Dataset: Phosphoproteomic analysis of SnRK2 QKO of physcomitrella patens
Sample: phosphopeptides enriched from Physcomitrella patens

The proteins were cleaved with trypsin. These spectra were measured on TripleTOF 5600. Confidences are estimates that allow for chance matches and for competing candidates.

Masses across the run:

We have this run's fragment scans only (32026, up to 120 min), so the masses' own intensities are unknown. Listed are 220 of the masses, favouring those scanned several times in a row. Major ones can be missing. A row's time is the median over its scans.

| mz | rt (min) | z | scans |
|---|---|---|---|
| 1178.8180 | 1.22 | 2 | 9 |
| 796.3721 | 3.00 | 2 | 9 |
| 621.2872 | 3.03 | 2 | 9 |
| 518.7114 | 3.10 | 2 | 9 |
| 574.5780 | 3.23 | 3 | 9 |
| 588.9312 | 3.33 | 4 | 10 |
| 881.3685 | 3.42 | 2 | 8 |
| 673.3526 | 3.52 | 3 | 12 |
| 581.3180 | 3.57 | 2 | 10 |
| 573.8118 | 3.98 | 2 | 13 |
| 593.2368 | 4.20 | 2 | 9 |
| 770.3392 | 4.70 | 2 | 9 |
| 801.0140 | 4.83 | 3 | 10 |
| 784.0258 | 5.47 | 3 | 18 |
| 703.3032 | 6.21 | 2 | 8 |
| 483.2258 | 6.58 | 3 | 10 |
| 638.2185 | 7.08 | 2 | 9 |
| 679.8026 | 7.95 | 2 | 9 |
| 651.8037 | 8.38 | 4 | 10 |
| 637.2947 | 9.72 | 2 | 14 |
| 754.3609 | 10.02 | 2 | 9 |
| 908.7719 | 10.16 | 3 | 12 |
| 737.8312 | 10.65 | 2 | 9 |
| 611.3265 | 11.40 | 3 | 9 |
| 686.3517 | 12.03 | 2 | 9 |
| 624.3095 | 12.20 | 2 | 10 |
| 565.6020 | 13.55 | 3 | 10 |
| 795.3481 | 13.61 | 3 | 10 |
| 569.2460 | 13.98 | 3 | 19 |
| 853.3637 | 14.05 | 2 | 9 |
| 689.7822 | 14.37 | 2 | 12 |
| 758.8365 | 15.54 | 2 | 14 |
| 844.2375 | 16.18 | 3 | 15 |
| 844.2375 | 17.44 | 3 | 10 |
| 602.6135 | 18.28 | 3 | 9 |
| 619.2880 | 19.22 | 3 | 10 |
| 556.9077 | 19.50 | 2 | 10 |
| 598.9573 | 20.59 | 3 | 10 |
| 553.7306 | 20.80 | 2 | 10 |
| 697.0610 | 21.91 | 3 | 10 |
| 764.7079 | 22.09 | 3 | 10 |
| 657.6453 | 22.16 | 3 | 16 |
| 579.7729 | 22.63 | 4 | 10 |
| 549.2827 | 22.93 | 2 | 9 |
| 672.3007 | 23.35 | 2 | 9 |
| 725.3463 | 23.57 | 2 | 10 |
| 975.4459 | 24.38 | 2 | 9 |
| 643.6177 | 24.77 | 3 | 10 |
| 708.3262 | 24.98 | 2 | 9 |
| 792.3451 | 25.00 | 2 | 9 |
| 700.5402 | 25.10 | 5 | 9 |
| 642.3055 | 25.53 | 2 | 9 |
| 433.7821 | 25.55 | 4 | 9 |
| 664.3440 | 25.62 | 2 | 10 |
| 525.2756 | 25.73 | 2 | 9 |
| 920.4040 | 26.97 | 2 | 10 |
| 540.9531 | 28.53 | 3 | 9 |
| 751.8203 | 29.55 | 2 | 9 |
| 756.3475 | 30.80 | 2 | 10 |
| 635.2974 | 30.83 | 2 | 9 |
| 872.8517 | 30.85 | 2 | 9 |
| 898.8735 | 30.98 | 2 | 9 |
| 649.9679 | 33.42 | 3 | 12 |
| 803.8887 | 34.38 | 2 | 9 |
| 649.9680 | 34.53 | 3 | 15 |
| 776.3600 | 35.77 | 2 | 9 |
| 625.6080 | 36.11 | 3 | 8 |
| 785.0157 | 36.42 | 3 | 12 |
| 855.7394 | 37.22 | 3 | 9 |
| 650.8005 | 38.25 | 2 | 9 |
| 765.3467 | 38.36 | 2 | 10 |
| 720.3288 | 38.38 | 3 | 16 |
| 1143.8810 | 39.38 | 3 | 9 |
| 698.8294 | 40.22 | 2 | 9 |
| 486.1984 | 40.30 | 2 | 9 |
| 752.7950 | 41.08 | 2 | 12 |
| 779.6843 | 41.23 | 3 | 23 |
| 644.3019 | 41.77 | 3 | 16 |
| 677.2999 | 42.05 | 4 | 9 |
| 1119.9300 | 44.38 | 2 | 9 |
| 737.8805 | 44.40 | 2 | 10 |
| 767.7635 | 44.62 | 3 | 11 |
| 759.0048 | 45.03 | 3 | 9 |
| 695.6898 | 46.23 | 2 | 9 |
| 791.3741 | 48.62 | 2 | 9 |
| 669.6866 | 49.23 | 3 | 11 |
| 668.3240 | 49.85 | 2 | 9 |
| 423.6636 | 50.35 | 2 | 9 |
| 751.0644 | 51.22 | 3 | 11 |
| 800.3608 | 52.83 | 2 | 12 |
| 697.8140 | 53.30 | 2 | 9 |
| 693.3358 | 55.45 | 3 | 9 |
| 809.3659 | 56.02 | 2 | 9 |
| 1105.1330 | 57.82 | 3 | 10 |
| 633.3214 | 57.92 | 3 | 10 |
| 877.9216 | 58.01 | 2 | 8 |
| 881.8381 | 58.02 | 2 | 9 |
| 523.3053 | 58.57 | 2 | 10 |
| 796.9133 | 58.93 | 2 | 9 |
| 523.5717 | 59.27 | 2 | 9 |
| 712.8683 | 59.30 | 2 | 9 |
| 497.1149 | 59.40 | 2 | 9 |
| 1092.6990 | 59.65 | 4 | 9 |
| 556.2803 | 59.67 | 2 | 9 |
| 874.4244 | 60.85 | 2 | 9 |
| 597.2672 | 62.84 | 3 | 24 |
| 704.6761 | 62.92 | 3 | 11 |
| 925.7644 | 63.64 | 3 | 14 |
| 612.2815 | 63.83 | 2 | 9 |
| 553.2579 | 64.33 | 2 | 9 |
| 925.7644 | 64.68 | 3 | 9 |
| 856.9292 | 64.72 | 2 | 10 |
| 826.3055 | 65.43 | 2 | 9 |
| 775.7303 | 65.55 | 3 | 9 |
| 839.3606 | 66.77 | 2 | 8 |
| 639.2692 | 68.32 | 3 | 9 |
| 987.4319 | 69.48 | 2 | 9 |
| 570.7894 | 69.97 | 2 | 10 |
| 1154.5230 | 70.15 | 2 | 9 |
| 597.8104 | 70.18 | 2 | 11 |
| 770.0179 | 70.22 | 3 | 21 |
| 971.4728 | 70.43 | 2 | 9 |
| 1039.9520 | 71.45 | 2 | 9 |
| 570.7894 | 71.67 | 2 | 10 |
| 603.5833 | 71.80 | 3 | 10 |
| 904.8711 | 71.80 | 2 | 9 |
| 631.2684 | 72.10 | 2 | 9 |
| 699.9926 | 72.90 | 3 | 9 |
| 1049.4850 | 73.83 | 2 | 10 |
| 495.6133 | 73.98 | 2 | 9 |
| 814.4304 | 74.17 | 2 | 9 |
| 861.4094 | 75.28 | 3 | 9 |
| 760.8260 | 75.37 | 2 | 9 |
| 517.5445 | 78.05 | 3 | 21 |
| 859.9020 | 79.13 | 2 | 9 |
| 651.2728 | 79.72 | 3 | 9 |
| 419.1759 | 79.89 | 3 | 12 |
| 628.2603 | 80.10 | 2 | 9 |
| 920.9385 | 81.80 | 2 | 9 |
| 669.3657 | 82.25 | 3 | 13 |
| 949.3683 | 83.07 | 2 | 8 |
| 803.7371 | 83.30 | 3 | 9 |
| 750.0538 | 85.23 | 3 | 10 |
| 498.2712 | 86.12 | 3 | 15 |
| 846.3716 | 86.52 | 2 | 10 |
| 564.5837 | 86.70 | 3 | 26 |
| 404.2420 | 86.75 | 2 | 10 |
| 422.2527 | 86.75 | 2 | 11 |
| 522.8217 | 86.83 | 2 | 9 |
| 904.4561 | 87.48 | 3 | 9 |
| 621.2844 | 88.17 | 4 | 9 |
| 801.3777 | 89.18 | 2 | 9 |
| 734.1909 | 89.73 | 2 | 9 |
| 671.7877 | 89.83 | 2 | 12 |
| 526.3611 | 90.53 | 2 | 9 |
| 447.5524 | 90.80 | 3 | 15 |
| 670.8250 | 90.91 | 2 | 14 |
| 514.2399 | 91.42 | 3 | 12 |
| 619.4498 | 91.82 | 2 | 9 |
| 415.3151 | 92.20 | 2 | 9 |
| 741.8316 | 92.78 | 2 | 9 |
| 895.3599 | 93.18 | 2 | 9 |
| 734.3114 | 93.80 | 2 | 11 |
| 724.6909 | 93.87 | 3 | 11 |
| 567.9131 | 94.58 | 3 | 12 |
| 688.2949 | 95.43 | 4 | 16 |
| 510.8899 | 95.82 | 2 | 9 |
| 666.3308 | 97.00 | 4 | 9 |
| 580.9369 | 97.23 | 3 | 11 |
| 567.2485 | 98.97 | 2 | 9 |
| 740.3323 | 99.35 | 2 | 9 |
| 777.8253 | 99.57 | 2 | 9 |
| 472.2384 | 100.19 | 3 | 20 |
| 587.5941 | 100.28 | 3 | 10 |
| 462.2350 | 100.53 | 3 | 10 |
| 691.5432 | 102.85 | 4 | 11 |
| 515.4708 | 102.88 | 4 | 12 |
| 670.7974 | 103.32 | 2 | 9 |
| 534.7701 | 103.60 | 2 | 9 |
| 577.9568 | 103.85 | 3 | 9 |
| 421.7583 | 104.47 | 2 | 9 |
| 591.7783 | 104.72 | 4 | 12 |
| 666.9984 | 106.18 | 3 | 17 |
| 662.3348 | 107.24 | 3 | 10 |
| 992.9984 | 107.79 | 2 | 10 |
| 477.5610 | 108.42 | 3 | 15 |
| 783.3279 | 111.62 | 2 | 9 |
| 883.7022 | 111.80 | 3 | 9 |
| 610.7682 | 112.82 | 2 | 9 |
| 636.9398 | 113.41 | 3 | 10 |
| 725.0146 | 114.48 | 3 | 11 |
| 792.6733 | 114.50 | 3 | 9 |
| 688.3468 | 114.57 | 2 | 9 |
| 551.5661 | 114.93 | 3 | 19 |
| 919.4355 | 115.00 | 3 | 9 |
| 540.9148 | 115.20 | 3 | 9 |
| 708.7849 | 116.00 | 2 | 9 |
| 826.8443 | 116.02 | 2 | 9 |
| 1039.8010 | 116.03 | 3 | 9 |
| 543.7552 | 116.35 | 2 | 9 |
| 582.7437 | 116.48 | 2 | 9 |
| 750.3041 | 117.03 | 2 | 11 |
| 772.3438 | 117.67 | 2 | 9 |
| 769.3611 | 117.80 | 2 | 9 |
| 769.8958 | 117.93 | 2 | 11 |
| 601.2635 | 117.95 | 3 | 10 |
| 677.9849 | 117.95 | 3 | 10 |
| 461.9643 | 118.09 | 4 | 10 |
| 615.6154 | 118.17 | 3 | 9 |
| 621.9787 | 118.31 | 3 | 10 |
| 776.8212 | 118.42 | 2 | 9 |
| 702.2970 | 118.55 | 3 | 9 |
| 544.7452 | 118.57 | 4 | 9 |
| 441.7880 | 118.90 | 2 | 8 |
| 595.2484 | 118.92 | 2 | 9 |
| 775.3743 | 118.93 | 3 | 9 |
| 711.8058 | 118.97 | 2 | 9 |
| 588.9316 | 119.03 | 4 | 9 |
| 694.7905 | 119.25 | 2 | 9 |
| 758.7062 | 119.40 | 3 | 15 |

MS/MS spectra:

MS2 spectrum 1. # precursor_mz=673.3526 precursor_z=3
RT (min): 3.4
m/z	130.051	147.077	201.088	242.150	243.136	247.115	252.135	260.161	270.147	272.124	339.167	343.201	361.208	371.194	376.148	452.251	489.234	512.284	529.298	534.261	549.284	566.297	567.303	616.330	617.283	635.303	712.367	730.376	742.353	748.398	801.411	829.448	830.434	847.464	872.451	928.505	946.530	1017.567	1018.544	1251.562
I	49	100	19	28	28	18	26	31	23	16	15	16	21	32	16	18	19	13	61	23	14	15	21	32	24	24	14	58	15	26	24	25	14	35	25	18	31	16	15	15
Ranked matches:
1. GALEYTIVVAEAANSPATLQ, 99%
Labelled peaks:
ion	m/z
y1-NH3	130.051
y1	147.077
int AE	201.088
b3	242.150
y2-NH3	243.136
int PAT-H2O	252.135
y2	260.161
int PAT	270.147
int AEA	272.124
y3-H2O	343.201
y3	361.208
b4	371.194
y5	529.298
b5	534.261
y6	616.330
b6	635.303
y7-H2O	712.367
y7	730.376
b7	748.398
y8	801.411
b8-H2O	829.448
b8	847.464
y9	872.451
b9-H2O	928.505
b9	946.530
b10	1017.567

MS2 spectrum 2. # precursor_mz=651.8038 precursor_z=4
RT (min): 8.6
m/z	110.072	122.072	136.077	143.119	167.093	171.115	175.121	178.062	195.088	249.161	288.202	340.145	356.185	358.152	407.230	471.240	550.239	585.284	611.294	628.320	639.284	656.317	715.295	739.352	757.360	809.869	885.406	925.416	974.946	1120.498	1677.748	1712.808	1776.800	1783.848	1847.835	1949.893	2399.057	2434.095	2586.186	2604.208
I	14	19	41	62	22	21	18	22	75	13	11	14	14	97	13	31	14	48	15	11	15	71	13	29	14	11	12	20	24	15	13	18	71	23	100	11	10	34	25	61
Ranked matches:
1. GHYLNATAGT[Phospho]C[Carbamidomethyl]EEMIKRAQFAR, 85%
2. none of these, 15%
Labelled peaks:
ion	m/z
imm H	110.072
imm Y	136.077
a2	167.093
y1	175.121
b2	195.088
b3-H2O	340.145
b3	358.152
b4	471.240
b5	585.284
a6	628.320
b6-NH3	639.284
b6	656.317
b7-H2O	739.352
b7	757.360
y16++	974.946
y14	1776.800
y15	1847.835
prec	2604.208

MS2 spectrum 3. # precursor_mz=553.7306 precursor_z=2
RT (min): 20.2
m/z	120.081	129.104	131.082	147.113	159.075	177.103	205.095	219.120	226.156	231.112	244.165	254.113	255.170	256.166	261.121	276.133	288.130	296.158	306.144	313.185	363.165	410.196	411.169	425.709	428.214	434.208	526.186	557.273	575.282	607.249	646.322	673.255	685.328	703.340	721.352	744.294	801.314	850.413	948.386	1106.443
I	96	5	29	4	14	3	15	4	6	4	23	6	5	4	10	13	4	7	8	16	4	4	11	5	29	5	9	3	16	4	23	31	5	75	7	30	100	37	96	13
Ranked matches:
1. SAFGAFDS[Phospho]PK, 99%
Labelled peaks:
ion	m/z
imm F	120.081
a2	131.082
y1	147.113
b2	159.075
int FG-CO	177.103
int FG	205.095
y2-H2O	226.156
y2	244.165
int AFG	276.133
b3-H2O	288.130
b3	306.144
y3-H3PO4	313.185
b4	363.165
y3	411.169
y8-H3PO4++	425.709
y4-H3PO4	428.214
b5	434.208
y4	526.186
y5-H3PO4	575.282
y6-H3PO4	646.322
y5	673.255
y7-H3PO4	703.340
y6	744.294
y7	801.314
y8-H3PO4	850.413
y8	948.386

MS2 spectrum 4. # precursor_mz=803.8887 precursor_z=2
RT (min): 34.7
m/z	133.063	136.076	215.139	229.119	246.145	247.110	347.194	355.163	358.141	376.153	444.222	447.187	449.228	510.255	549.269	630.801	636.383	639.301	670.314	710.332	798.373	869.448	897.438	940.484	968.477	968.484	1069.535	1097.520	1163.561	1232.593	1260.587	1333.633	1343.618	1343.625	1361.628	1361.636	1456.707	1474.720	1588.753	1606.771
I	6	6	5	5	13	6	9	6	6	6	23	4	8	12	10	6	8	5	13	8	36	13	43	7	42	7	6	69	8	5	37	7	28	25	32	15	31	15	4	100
Ranked matches:
1. DRATPEQVAEYTLN, 99%
Labelled peaks:
ion	m/z
y1	133.063
imm Y	136.076
int TL	215.139
y2-NH3	229.119
y2	246.145
y3	347.194
int PEQ	355.163
b4	444.222
b8++	449.228
y4	510.255
b10++	549.269
b11++	630.801
y5	639.301
b6	670.314
y6	710.332
b7	798.373
a8	869.448
b8	897.438
a9	940.484
b9	968.477
a10	1069.535
b10	1097.520
y10	1163.561
a11	1232.593
b11	1260.587
a12	1333.633
b12-H2O	1343.625
b12	1361.636
b13-H2O	1456.707
b13	1474.720
prec	1606.771

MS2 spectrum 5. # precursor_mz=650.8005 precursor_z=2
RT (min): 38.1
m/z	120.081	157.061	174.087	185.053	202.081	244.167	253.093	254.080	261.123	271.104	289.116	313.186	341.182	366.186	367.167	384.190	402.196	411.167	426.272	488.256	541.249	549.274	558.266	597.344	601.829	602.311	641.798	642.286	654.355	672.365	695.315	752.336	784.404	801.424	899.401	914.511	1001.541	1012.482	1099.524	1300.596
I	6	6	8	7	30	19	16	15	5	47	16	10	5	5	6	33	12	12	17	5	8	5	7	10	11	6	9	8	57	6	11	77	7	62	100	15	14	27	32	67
Ranked matches:
1. NSSLFGGNLS[Phospho]PK, 99%
Labelled peaks:
ion	m/z
imm F	120.081
a2	174.087
b2-NH3	185.053
b2	202.081
y2	244.167
a3	261.123
b3-H2O	271.104
b3	289.116
y3-H3PO4	313.186
b4-H2O	384.190
b4	402.196
y3	411.167
y4-H3PO4	426.272
y10-H2O++	541.249
b5	549.274
y6-H3PO4	597.344
prec-H2O++	641.798
prec-NH3++	642.286
y7-H3PO4	654.355
y6	695.315
y7	752.336
y8-H3PO4	801.424
y8	899.401
y9-H3PO4	914.511
y10-H3PO4	1001.541
y9	1012.482
y10	1099.524
prec	1300.596

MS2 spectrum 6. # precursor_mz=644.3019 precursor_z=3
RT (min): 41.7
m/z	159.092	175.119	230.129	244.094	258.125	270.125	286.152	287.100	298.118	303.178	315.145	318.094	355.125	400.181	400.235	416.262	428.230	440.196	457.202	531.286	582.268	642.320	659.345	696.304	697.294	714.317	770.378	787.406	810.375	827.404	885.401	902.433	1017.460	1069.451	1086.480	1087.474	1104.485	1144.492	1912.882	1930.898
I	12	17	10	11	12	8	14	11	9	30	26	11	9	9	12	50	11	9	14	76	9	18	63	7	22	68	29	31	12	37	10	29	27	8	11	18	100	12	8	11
Ranked matches:
1. WAGLGNDISDDQQDIQR, 99%
Labelled peaks:
ion	m/z
imm W	159.092
y1	175.119
a2	230.129
int DQ	244.094
b2	258.125
y2-NH3	286.152
int GND	287.100
y2	303.178
b3	315.145
int SDD	318.094
int LGND	400.181
a4	400.235
y3	416.262
b4	428.230
y4	531.286
b6-NH3	582.268
y5-NH3	642.320
y5	659.345
b7-H2O	696.304
b7-NH3	697.294
b7	714.317
y6-NH3	770.378
y6	787.406
b8-NH3	810.375
b8	827.404
y7-NH3	885.401
y7	902.433
y8	1017.460
y9-H2O	1086.480
y9-NH3	1087.474
y9	1104.485
b11	1144.492
prec	1930.898

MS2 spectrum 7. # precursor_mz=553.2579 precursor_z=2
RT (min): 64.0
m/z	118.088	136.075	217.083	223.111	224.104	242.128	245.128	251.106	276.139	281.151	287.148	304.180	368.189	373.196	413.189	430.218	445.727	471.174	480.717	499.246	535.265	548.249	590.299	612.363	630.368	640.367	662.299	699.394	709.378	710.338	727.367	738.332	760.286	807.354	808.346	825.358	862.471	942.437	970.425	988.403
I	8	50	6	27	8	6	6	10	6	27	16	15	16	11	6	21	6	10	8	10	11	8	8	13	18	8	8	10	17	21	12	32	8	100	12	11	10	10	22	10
Ranked matches:
1. FRS[Phospho]GPLSYV, 99%
Labelled peaks:
ion	m/z
y1	118.088
imm Y	136.075
int SY-CO	223.111
int SY	251.106
y2	281.151
b2-NH3	287.148
b2	304.180
y3	368.189
b3-H3PO4	373.196
b7++	413.189
b4-H3PO4	430.218
b8-H3PO4++	445.727
b3	471.174
b6-H3PO4	640.367
a6	710.338
b6	738.332
b7-H2O	807.354
b7-NH3	808.346
b7	825.358
b8-H2O	970.425

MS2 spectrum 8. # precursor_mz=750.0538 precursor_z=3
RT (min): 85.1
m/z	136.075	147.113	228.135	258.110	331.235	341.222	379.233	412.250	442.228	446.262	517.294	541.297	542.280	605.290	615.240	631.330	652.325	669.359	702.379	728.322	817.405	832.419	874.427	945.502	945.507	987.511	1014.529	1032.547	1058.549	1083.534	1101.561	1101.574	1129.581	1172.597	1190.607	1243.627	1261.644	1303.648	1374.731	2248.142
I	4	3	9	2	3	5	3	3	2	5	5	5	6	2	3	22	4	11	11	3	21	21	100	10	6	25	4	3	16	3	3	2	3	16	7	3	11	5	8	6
Ranked matches:
1. VQLAEQYLSSAALGDANADAIK, 99%
Labelled peaks:
ion	m/z
imm Y	136.075
y1	147.113
b2	228.135
int EQ	258.110
y3	331.235
b3	341.222
b4	412.250
int QLAE	442.228
y4	446.262
y5	517.294
b5	541.297
y6	631.330
y14++	652.325
b6	669.359
y7	702.379
y8	817.405
b7	832.419
y9	874.427
b8	945.502
y10	987.511
b9-H2O	1014.529
b9	1032.547
y11	1058.549
b10-H2O	1101.561
y12	1129.581
b11-H2O	1172.597
b11	1190.607
b12-H2O	1243.627
b12	1261.644
y14	1303.648
b13	1374.731
prec	2248.142

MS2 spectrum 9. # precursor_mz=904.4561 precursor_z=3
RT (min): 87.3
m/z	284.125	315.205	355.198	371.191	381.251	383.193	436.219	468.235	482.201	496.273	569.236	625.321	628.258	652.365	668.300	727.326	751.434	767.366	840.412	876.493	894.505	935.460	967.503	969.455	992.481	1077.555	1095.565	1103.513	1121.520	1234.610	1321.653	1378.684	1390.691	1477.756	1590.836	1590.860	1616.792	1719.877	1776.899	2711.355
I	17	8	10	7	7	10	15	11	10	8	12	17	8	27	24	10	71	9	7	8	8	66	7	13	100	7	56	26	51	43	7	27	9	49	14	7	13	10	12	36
Ranked matches:
1. VGVDPALVSEGAPEGVIEGPAVVSS[Phospho]PAK, 95%
Labelled peaks:
ion	m/z
int DPA	284.125
y3	315.205
b4	371.191
int PALV	381.251
int VDPA	383.193
y9++	468.235
y4	482.201
int PEGVI	496.273
y5	569.236
int PEGVIE	625.321
b7	652.365
y6	668.300
b8	751.434
y7	767.366
y10-H3PO4	894.505
y9	935.460
b10	967.503
y10	992.481
b12-H2O	1077.555
b12	1095.565
y11-H2O	1103.513
y11	1121.520
y12	1234.610
b14	1321.653
b15	1378.684
y14	1390.691
b16	1477.756
b17	1590.836
y16	1616.792
b18	1719.877
b19	1776.899
prec	2711.355

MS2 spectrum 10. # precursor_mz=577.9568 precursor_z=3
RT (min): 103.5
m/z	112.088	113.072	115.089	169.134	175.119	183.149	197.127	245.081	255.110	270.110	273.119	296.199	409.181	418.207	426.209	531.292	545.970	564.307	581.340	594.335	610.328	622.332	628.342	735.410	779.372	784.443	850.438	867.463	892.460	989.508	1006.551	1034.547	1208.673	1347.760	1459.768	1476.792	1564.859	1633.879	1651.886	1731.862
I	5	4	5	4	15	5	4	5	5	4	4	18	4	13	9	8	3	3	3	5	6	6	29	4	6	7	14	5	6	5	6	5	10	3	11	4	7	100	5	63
Ranked matches:
1. S[Phospho]AERPVLDRPIGADR, 99%
Labelled peaks:
ion	m/z
imm R-NH3	112.088
y1	175.119
b3-H3PO4	270.110
y2-NH3	273.119
y4	418.207
b4-H3PO4	426.209
y5	531.292
int PVLDR	581.340
y6-H2O	610.328
b6-H3PO4	622.332
y6	628.342
b7-H3PO4	735.410
b14++	779.372
y7	784.443
b8-H3PO4	850.438
b9-H3PO4	1006.551
y11	1208.673
y12-NH3	1347.760
b14-H3PO4	1459.768
y13-NH3	1476.792
y14	1564.859
prec	1731.862

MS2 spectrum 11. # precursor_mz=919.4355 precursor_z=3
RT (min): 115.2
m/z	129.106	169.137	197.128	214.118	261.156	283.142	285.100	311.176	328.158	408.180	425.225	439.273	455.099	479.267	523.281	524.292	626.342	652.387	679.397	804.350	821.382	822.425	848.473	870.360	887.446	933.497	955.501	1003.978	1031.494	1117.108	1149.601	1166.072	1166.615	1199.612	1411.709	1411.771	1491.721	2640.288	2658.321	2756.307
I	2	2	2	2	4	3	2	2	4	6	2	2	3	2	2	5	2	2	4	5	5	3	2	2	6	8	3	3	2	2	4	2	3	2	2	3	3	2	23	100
Ranked matches:
1. GGVNPVKPGTNQPGT[Phospho]LQGGGT[Phospho]RYVGGK, 90%
Labelled peaks:
ion	m/z
b3	214.118
y3	261.156
int QPG	283.142
b4	328.158
b5-NH3	408.180
y5	523.281
b6	524.292
b7	652.387
y6	679.397
y15++	804.350
y10-H3PO4	933.497
y20-H3PO4++	1003.978
b12	1149.601
y23-H3PO4++	1166.072
prec	2756.307

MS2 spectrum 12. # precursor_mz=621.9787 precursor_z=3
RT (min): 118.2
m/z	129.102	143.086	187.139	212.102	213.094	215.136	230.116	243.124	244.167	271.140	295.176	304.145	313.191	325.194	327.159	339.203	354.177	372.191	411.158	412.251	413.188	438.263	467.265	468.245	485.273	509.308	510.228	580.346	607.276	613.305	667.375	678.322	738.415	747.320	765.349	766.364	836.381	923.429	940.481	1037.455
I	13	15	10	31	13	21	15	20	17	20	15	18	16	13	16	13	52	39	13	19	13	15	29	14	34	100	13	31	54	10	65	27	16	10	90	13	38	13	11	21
Ranked matches:
1. AAQTIITQNSASAPVS[Phospho]PK, 99%
Labelled peaks:
ion	m/z
y1-H2O	129.102
int TI	215.136
y2	244.167
b3	271.140
y5++	304.145
y3-H3PO4	313.191
b4-H2O	354.177
b4	372.191
y3	411.158
y4-H3PO4	412.251
b5-H2O	467.265
b5-NH3	468.245
b5	485.273
y5-H3PO4	509.308
y4	510.228
b6-H2O	580.346
y5	607.276
y7-H3PO4	667.375
y6	678.322
y8-H3PO4	738.415
y7	765.349
y8	836.381
y9	923.429
y10	1037.455

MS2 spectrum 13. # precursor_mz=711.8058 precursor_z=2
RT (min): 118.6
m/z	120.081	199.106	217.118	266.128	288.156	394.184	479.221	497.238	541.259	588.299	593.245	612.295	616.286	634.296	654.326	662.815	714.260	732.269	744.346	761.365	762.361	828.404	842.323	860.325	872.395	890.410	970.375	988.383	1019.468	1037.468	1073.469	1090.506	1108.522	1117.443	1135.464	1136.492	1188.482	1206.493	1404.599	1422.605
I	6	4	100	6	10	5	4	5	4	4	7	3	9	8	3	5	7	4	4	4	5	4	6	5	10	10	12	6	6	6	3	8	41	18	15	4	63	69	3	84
Ranked matches:
1. EGS[Phospho]QLHQQFAPT, 99%
Labelled peaks:
ion	m/z
imm F	120.081
y2-H2O	199.106
y2	217.118
y3	288.156
int HQQ	394.184
b5-H3PO4	497.238
b6-H3PO4	634.296
prec-H3PO4++	662.815
b6-H2O	714.260
b6	732.269
b7-H3PO4	762.361
y7	828.404
b7-H2O	842.323
b7	860.325
b8-H3PO4	890.410
b8-H2O	970.375
b8	988.383
b9-H3PO4	1037.468
b10-H3PO4	1108.522
b9-H2O	1117.443
b9	1135.464
b10-H2O	1188.482
b10	1206.493
prec	1422.605

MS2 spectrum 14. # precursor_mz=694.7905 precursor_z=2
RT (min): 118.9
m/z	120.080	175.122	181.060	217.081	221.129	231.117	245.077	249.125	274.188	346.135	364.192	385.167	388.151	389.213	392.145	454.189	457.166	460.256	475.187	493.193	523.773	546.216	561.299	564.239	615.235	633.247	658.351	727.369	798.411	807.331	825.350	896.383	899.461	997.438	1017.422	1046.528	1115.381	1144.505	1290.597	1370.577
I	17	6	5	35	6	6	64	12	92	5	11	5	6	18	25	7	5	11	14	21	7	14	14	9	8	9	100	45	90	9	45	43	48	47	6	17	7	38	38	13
Ranked matches:
1. DEFTAS[Phospho]PTADVR, 99%
Labelled peaks:
ion	m/z
imm F	120.080
y1	175.122
a2	217.081
int FT-CO	221.129
b2	245.077
int FT	249.125
y2	274.188
y7-H3PO4++	364.192
y3	389.213
b3	392.145
y4	460.256
b4-H2O	475.187
b4	493.193
y10-H3PO4++	523.773
b5-H2O	546.216
y5	561.299
b6-H3PO4	633.247
y6	658.351
y7-H3PO4	727.369
y8-H3PO4	798.411
y7-H2O	807.331
y7	825.350
y8	896.383
y9-H3PO4	899.461
y9	997.438
b10-H3PO4	1017.422
y10-H3PO4	1046.528
b10	1115.381
y10	1144.505

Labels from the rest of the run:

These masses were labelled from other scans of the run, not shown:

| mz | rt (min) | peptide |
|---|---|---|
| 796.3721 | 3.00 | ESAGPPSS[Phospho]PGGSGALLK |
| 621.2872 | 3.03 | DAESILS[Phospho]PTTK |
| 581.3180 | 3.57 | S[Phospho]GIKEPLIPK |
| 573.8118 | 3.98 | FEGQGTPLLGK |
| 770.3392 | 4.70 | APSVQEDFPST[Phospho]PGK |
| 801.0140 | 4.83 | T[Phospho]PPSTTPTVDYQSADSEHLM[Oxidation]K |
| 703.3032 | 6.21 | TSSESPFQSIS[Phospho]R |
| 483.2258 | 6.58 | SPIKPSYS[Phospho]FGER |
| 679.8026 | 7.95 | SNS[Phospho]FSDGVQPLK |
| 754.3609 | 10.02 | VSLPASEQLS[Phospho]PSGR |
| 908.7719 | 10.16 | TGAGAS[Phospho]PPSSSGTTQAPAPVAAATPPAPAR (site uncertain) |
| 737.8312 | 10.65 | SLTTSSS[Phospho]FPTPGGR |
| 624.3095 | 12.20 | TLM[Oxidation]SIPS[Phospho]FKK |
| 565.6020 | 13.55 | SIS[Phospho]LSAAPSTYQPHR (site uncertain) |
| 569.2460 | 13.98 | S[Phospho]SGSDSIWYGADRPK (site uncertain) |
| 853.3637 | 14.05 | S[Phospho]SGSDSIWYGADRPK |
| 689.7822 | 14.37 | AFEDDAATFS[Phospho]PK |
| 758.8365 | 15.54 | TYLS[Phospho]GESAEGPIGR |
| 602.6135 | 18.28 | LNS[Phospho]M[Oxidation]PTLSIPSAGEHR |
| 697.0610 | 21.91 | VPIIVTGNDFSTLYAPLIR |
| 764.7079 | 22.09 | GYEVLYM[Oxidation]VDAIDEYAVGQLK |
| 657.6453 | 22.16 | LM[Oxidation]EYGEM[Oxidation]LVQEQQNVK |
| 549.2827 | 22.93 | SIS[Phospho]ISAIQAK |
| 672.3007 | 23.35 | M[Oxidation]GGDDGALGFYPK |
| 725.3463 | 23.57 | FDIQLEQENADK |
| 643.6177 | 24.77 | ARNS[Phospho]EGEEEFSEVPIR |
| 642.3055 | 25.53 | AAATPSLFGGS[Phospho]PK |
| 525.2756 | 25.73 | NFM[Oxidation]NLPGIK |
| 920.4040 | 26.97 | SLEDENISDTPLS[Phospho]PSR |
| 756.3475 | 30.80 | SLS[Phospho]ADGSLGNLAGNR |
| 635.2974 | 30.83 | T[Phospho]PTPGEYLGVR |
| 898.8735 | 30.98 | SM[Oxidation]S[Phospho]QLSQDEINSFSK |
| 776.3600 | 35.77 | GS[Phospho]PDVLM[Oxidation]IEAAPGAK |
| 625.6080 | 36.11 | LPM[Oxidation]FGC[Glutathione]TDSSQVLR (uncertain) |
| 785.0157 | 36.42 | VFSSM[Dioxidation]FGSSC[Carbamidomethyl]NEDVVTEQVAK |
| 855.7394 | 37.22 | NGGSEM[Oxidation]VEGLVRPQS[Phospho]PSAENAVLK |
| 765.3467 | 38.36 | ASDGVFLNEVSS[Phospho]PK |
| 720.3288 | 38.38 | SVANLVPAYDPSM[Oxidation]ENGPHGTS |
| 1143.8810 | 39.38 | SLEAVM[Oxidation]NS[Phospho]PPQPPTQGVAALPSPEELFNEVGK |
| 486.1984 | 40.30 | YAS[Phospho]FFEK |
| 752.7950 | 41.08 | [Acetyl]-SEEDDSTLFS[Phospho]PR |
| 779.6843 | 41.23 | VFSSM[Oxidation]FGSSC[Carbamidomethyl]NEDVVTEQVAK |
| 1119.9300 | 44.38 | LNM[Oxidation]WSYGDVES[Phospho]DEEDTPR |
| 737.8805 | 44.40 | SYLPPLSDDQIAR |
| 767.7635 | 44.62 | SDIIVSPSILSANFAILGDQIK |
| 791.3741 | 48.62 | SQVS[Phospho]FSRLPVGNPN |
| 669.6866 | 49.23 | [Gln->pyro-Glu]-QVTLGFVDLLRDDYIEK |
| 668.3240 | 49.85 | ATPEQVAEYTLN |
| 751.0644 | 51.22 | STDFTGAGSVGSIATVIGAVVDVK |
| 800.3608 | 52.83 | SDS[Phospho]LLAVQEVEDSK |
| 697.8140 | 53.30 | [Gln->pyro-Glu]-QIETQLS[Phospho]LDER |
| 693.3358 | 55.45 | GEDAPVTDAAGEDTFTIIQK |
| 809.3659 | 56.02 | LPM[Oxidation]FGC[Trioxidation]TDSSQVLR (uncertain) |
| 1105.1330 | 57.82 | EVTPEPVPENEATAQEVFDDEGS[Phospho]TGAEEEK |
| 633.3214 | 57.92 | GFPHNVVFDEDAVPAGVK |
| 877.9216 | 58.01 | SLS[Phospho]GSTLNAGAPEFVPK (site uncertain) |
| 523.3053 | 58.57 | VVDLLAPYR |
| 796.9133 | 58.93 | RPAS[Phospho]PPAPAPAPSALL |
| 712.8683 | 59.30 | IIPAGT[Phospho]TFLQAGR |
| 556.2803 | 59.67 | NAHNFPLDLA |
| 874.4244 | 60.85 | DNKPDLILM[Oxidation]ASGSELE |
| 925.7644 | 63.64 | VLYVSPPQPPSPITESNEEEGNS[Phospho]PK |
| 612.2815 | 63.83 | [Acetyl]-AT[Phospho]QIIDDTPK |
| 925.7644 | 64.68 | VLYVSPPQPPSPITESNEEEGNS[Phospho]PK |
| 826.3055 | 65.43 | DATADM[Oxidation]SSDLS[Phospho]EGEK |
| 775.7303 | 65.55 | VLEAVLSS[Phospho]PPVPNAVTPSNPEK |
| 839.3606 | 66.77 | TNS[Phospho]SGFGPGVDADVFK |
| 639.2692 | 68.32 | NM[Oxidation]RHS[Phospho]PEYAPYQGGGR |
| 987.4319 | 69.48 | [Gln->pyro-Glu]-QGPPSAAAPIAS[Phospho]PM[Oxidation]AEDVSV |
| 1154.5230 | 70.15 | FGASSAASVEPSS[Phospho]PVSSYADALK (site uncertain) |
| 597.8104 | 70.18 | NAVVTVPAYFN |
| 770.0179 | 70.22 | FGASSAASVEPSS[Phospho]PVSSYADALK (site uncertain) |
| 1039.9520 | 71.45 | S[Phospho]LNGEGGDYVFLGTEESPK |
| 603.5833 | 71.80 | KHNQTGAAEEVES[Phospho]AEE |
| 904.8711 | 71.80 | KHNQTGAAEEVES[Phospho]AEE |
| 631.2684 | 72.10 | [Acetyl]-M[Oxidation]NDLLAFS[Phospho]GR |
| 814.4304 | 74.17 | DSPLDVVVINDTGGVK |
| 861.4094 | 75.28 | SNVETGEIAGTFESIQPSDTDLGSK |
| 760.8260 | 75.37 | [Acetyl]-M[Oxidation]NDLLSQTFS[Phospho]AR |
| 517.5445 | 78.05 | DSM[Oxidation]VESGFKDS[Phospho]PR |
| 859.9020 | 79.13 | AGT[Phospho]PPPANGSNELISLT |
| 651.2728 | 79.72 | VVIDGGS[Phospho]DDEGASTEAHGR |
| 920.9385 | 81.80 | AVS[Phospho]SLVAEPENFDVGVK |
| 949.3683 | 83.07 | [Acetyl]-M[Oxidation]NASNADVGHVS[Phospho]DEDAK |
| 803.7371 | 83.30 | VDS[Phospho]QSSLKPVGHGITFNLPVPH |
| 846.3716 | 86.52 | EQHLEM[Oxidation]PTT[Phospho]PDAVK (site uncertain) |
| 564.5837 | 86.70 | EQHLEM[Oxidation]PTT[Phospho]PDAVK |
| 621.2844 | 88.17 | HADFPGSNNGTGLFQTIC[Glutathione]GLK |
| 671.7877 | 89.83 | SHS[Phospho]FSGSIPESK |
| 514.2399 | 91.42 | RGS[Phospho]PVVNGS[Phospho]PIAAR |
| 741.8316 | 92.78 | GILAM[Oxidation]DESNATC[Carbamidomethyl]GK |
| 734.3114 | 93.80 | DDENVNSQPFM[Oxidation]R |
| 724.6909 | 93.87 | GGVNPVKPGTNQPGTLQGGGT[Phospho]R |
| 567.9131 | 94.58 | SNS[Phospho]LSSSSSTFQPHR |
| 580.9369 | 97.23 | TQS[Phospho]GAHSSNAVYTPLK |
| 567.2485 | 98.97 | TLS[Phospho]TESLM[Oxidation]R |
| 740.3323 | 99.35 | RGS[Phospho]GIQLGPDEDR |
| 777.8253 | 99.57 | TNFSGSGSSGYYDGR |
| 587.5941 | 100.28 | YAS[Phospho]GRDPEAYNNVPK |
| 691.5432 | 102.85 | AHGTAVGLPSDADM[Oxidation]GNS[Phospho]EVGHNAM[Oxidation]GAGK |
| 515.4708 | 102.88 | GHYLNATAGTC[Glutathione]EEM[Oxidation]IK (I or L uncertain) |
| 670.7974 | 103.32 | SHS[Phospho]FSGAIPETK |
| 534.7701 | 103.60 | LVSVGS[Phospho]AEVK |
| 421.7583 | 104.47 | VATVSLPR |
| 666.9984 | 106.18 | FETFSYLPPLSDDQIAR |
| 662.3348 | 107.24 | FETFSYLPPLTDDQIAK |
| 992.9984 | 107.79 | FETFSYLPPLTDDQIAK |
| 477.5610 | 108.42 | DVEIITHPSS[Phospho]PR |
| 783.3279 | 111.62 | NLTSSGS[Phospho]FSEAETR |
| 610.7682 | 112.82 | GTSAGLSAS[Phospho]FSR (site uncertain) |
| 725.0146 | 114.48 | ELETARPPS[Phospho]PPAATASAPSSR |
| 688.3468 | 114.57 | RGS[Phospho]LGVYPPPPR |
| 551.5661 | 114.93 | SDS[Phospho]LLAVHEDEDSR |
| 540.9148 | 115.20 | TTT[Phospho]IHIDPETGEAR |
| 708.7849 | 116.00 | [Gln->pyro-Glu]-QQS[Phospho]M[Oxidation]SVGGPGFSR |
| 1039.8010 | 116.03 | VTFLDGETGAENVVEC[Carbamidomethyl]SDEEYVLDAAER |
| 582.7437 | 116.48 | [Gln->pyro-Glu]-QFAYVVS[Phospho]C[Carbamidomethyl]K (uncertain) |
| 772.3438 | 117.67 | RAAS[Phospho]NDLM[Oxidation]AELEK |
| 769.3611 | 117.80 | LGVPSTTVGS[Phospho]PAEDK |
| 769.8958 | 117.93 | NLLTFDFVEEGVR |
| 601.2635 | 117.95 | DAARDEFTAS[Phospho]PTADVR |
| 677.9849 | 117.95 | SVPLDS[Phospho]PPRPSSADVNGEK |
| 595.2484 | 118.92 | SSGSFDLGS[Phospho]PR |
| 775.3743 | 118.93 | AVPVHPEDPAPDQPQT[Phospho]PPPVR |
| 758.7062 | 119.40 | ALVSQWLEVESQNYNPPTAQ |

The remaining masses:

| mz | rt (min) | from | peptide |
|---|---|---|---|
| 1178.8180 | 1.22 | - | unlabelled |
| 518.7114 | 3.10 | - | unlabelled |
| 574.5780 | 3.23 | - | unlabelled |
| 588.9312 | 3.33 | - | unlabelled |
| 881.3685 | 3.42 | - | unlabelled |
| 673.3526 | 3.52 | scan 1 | GALEYTIVVAEAANSPATLQ |
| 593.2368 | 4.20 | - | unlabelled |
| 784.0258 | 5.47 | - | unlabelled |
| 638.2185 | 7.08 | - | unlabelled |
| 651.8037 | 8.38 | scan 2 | GHYLNATAGT[Phospho]C[Carbamidomethyl]EEMIKRAQFAR |
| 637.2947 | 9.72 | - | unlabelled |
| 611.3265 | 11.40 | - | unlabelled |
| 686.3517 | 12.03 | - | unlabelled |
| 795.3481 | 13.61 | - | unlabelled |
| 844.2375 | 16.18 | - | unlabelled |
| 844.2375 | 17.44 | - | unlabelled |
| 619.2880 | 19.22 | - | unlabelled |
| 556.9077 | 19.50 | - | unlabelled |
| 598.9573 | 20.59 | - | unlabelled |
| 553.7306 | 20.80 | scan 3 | SAFGAFDS[Phospho]PK |
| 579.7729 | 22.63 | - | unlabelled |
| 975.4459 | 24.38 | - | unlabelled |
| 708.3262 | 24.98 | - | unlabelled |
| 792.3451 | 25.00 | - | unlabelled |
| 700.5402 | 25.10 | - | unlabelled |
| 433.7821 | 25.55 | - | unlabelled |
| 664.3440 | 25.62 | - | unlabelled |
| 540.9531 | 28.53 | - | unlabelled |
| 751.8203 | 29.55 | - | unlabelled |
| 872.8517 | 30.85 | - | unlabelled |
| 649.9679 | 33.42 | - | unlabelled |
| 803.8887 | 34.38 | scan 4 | DRATPEQVAEYTLN |
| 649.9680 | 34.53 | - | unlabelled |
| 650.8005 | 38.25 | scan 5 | NSSLFGGNLS[Phospho]PK |
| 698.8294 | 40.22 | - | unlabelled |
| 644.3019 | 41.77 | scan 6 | WAGLGNDISDDQQDIQR |
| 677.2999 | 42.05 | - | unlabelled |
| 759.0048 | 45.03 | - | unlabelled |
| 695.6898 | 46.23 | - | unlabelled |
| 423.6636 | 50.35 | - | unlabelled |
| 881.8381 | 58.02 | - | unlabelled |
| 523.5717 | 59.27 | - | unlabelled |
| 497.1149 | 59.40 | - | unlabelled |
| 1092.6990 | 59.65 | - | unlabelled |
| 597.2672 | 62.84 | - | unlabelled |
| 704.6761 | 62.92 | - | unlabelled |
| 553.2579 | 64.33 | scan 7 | FRS[Phospho]GPLSYV |
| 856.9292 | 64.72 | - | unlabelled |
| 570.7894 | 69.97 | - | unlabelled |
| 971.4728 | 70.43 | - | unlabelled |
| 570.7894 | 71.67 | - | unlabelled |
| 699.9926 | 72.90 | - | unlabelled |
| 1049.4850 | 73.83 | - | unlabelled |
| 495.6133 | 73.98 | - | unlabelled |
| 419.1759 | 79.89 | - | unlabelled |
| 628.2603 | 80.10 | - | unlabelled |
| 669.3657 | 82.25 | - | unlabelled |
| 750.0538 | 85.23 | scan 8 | VQLAEQYLSSAALGDANADAIK |
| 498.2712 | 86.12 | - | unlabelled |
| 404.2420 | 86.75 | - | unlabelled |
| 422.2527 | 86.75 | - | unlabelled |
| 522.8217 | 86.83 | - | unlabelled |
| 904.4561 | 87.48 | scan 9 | VGVDPALVSEGAPEGVIEGPAVVSS[Phospho]PAK |
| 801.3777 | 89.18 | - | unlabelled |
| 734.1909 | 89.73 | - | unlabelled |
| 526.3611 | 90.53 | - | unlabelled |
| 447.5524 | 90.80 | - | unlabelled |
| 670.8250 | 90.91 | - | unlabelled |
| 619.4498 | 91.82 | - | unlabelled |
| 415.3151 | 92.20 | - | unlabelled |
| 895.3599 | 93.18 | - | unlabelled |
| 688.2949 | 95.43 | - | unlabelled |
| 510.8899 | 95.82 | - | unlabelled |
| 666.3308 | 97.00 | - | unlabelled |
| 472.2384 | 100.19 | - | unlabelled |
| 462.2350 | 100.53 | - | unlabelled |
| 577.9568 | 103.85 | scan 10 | S[Phospho]AERPVLDRPIGADR |
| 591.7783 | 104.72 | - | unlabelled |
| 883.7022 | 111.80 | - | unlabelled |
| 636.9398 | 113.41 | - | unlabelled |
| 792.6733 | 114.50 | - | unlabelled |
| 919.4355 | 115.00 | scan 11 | GGVNPVKPGTNQPGT[Phospho]LQGGGT[Phospho]RYVGGK |
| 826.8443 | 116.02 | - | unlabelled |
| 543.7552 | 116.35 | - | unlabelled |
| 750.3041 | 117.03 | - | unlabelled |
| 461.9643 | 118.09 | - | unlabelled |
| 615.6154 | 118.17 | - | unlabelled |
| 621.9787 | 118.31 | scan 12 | AAQTIITQNSASAPVS[Phospho]PK |
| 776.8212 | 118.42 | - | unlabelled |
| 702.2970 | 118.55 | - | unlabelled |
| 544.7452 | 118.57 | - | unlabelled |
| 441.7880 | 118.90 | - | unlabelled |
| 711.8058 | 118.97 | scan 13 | EGS[Phospho]QLHQQFAPT |
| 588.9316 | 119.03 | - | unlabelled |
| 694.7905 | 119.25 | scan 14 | DEFTAS[Phospho]PTADVR |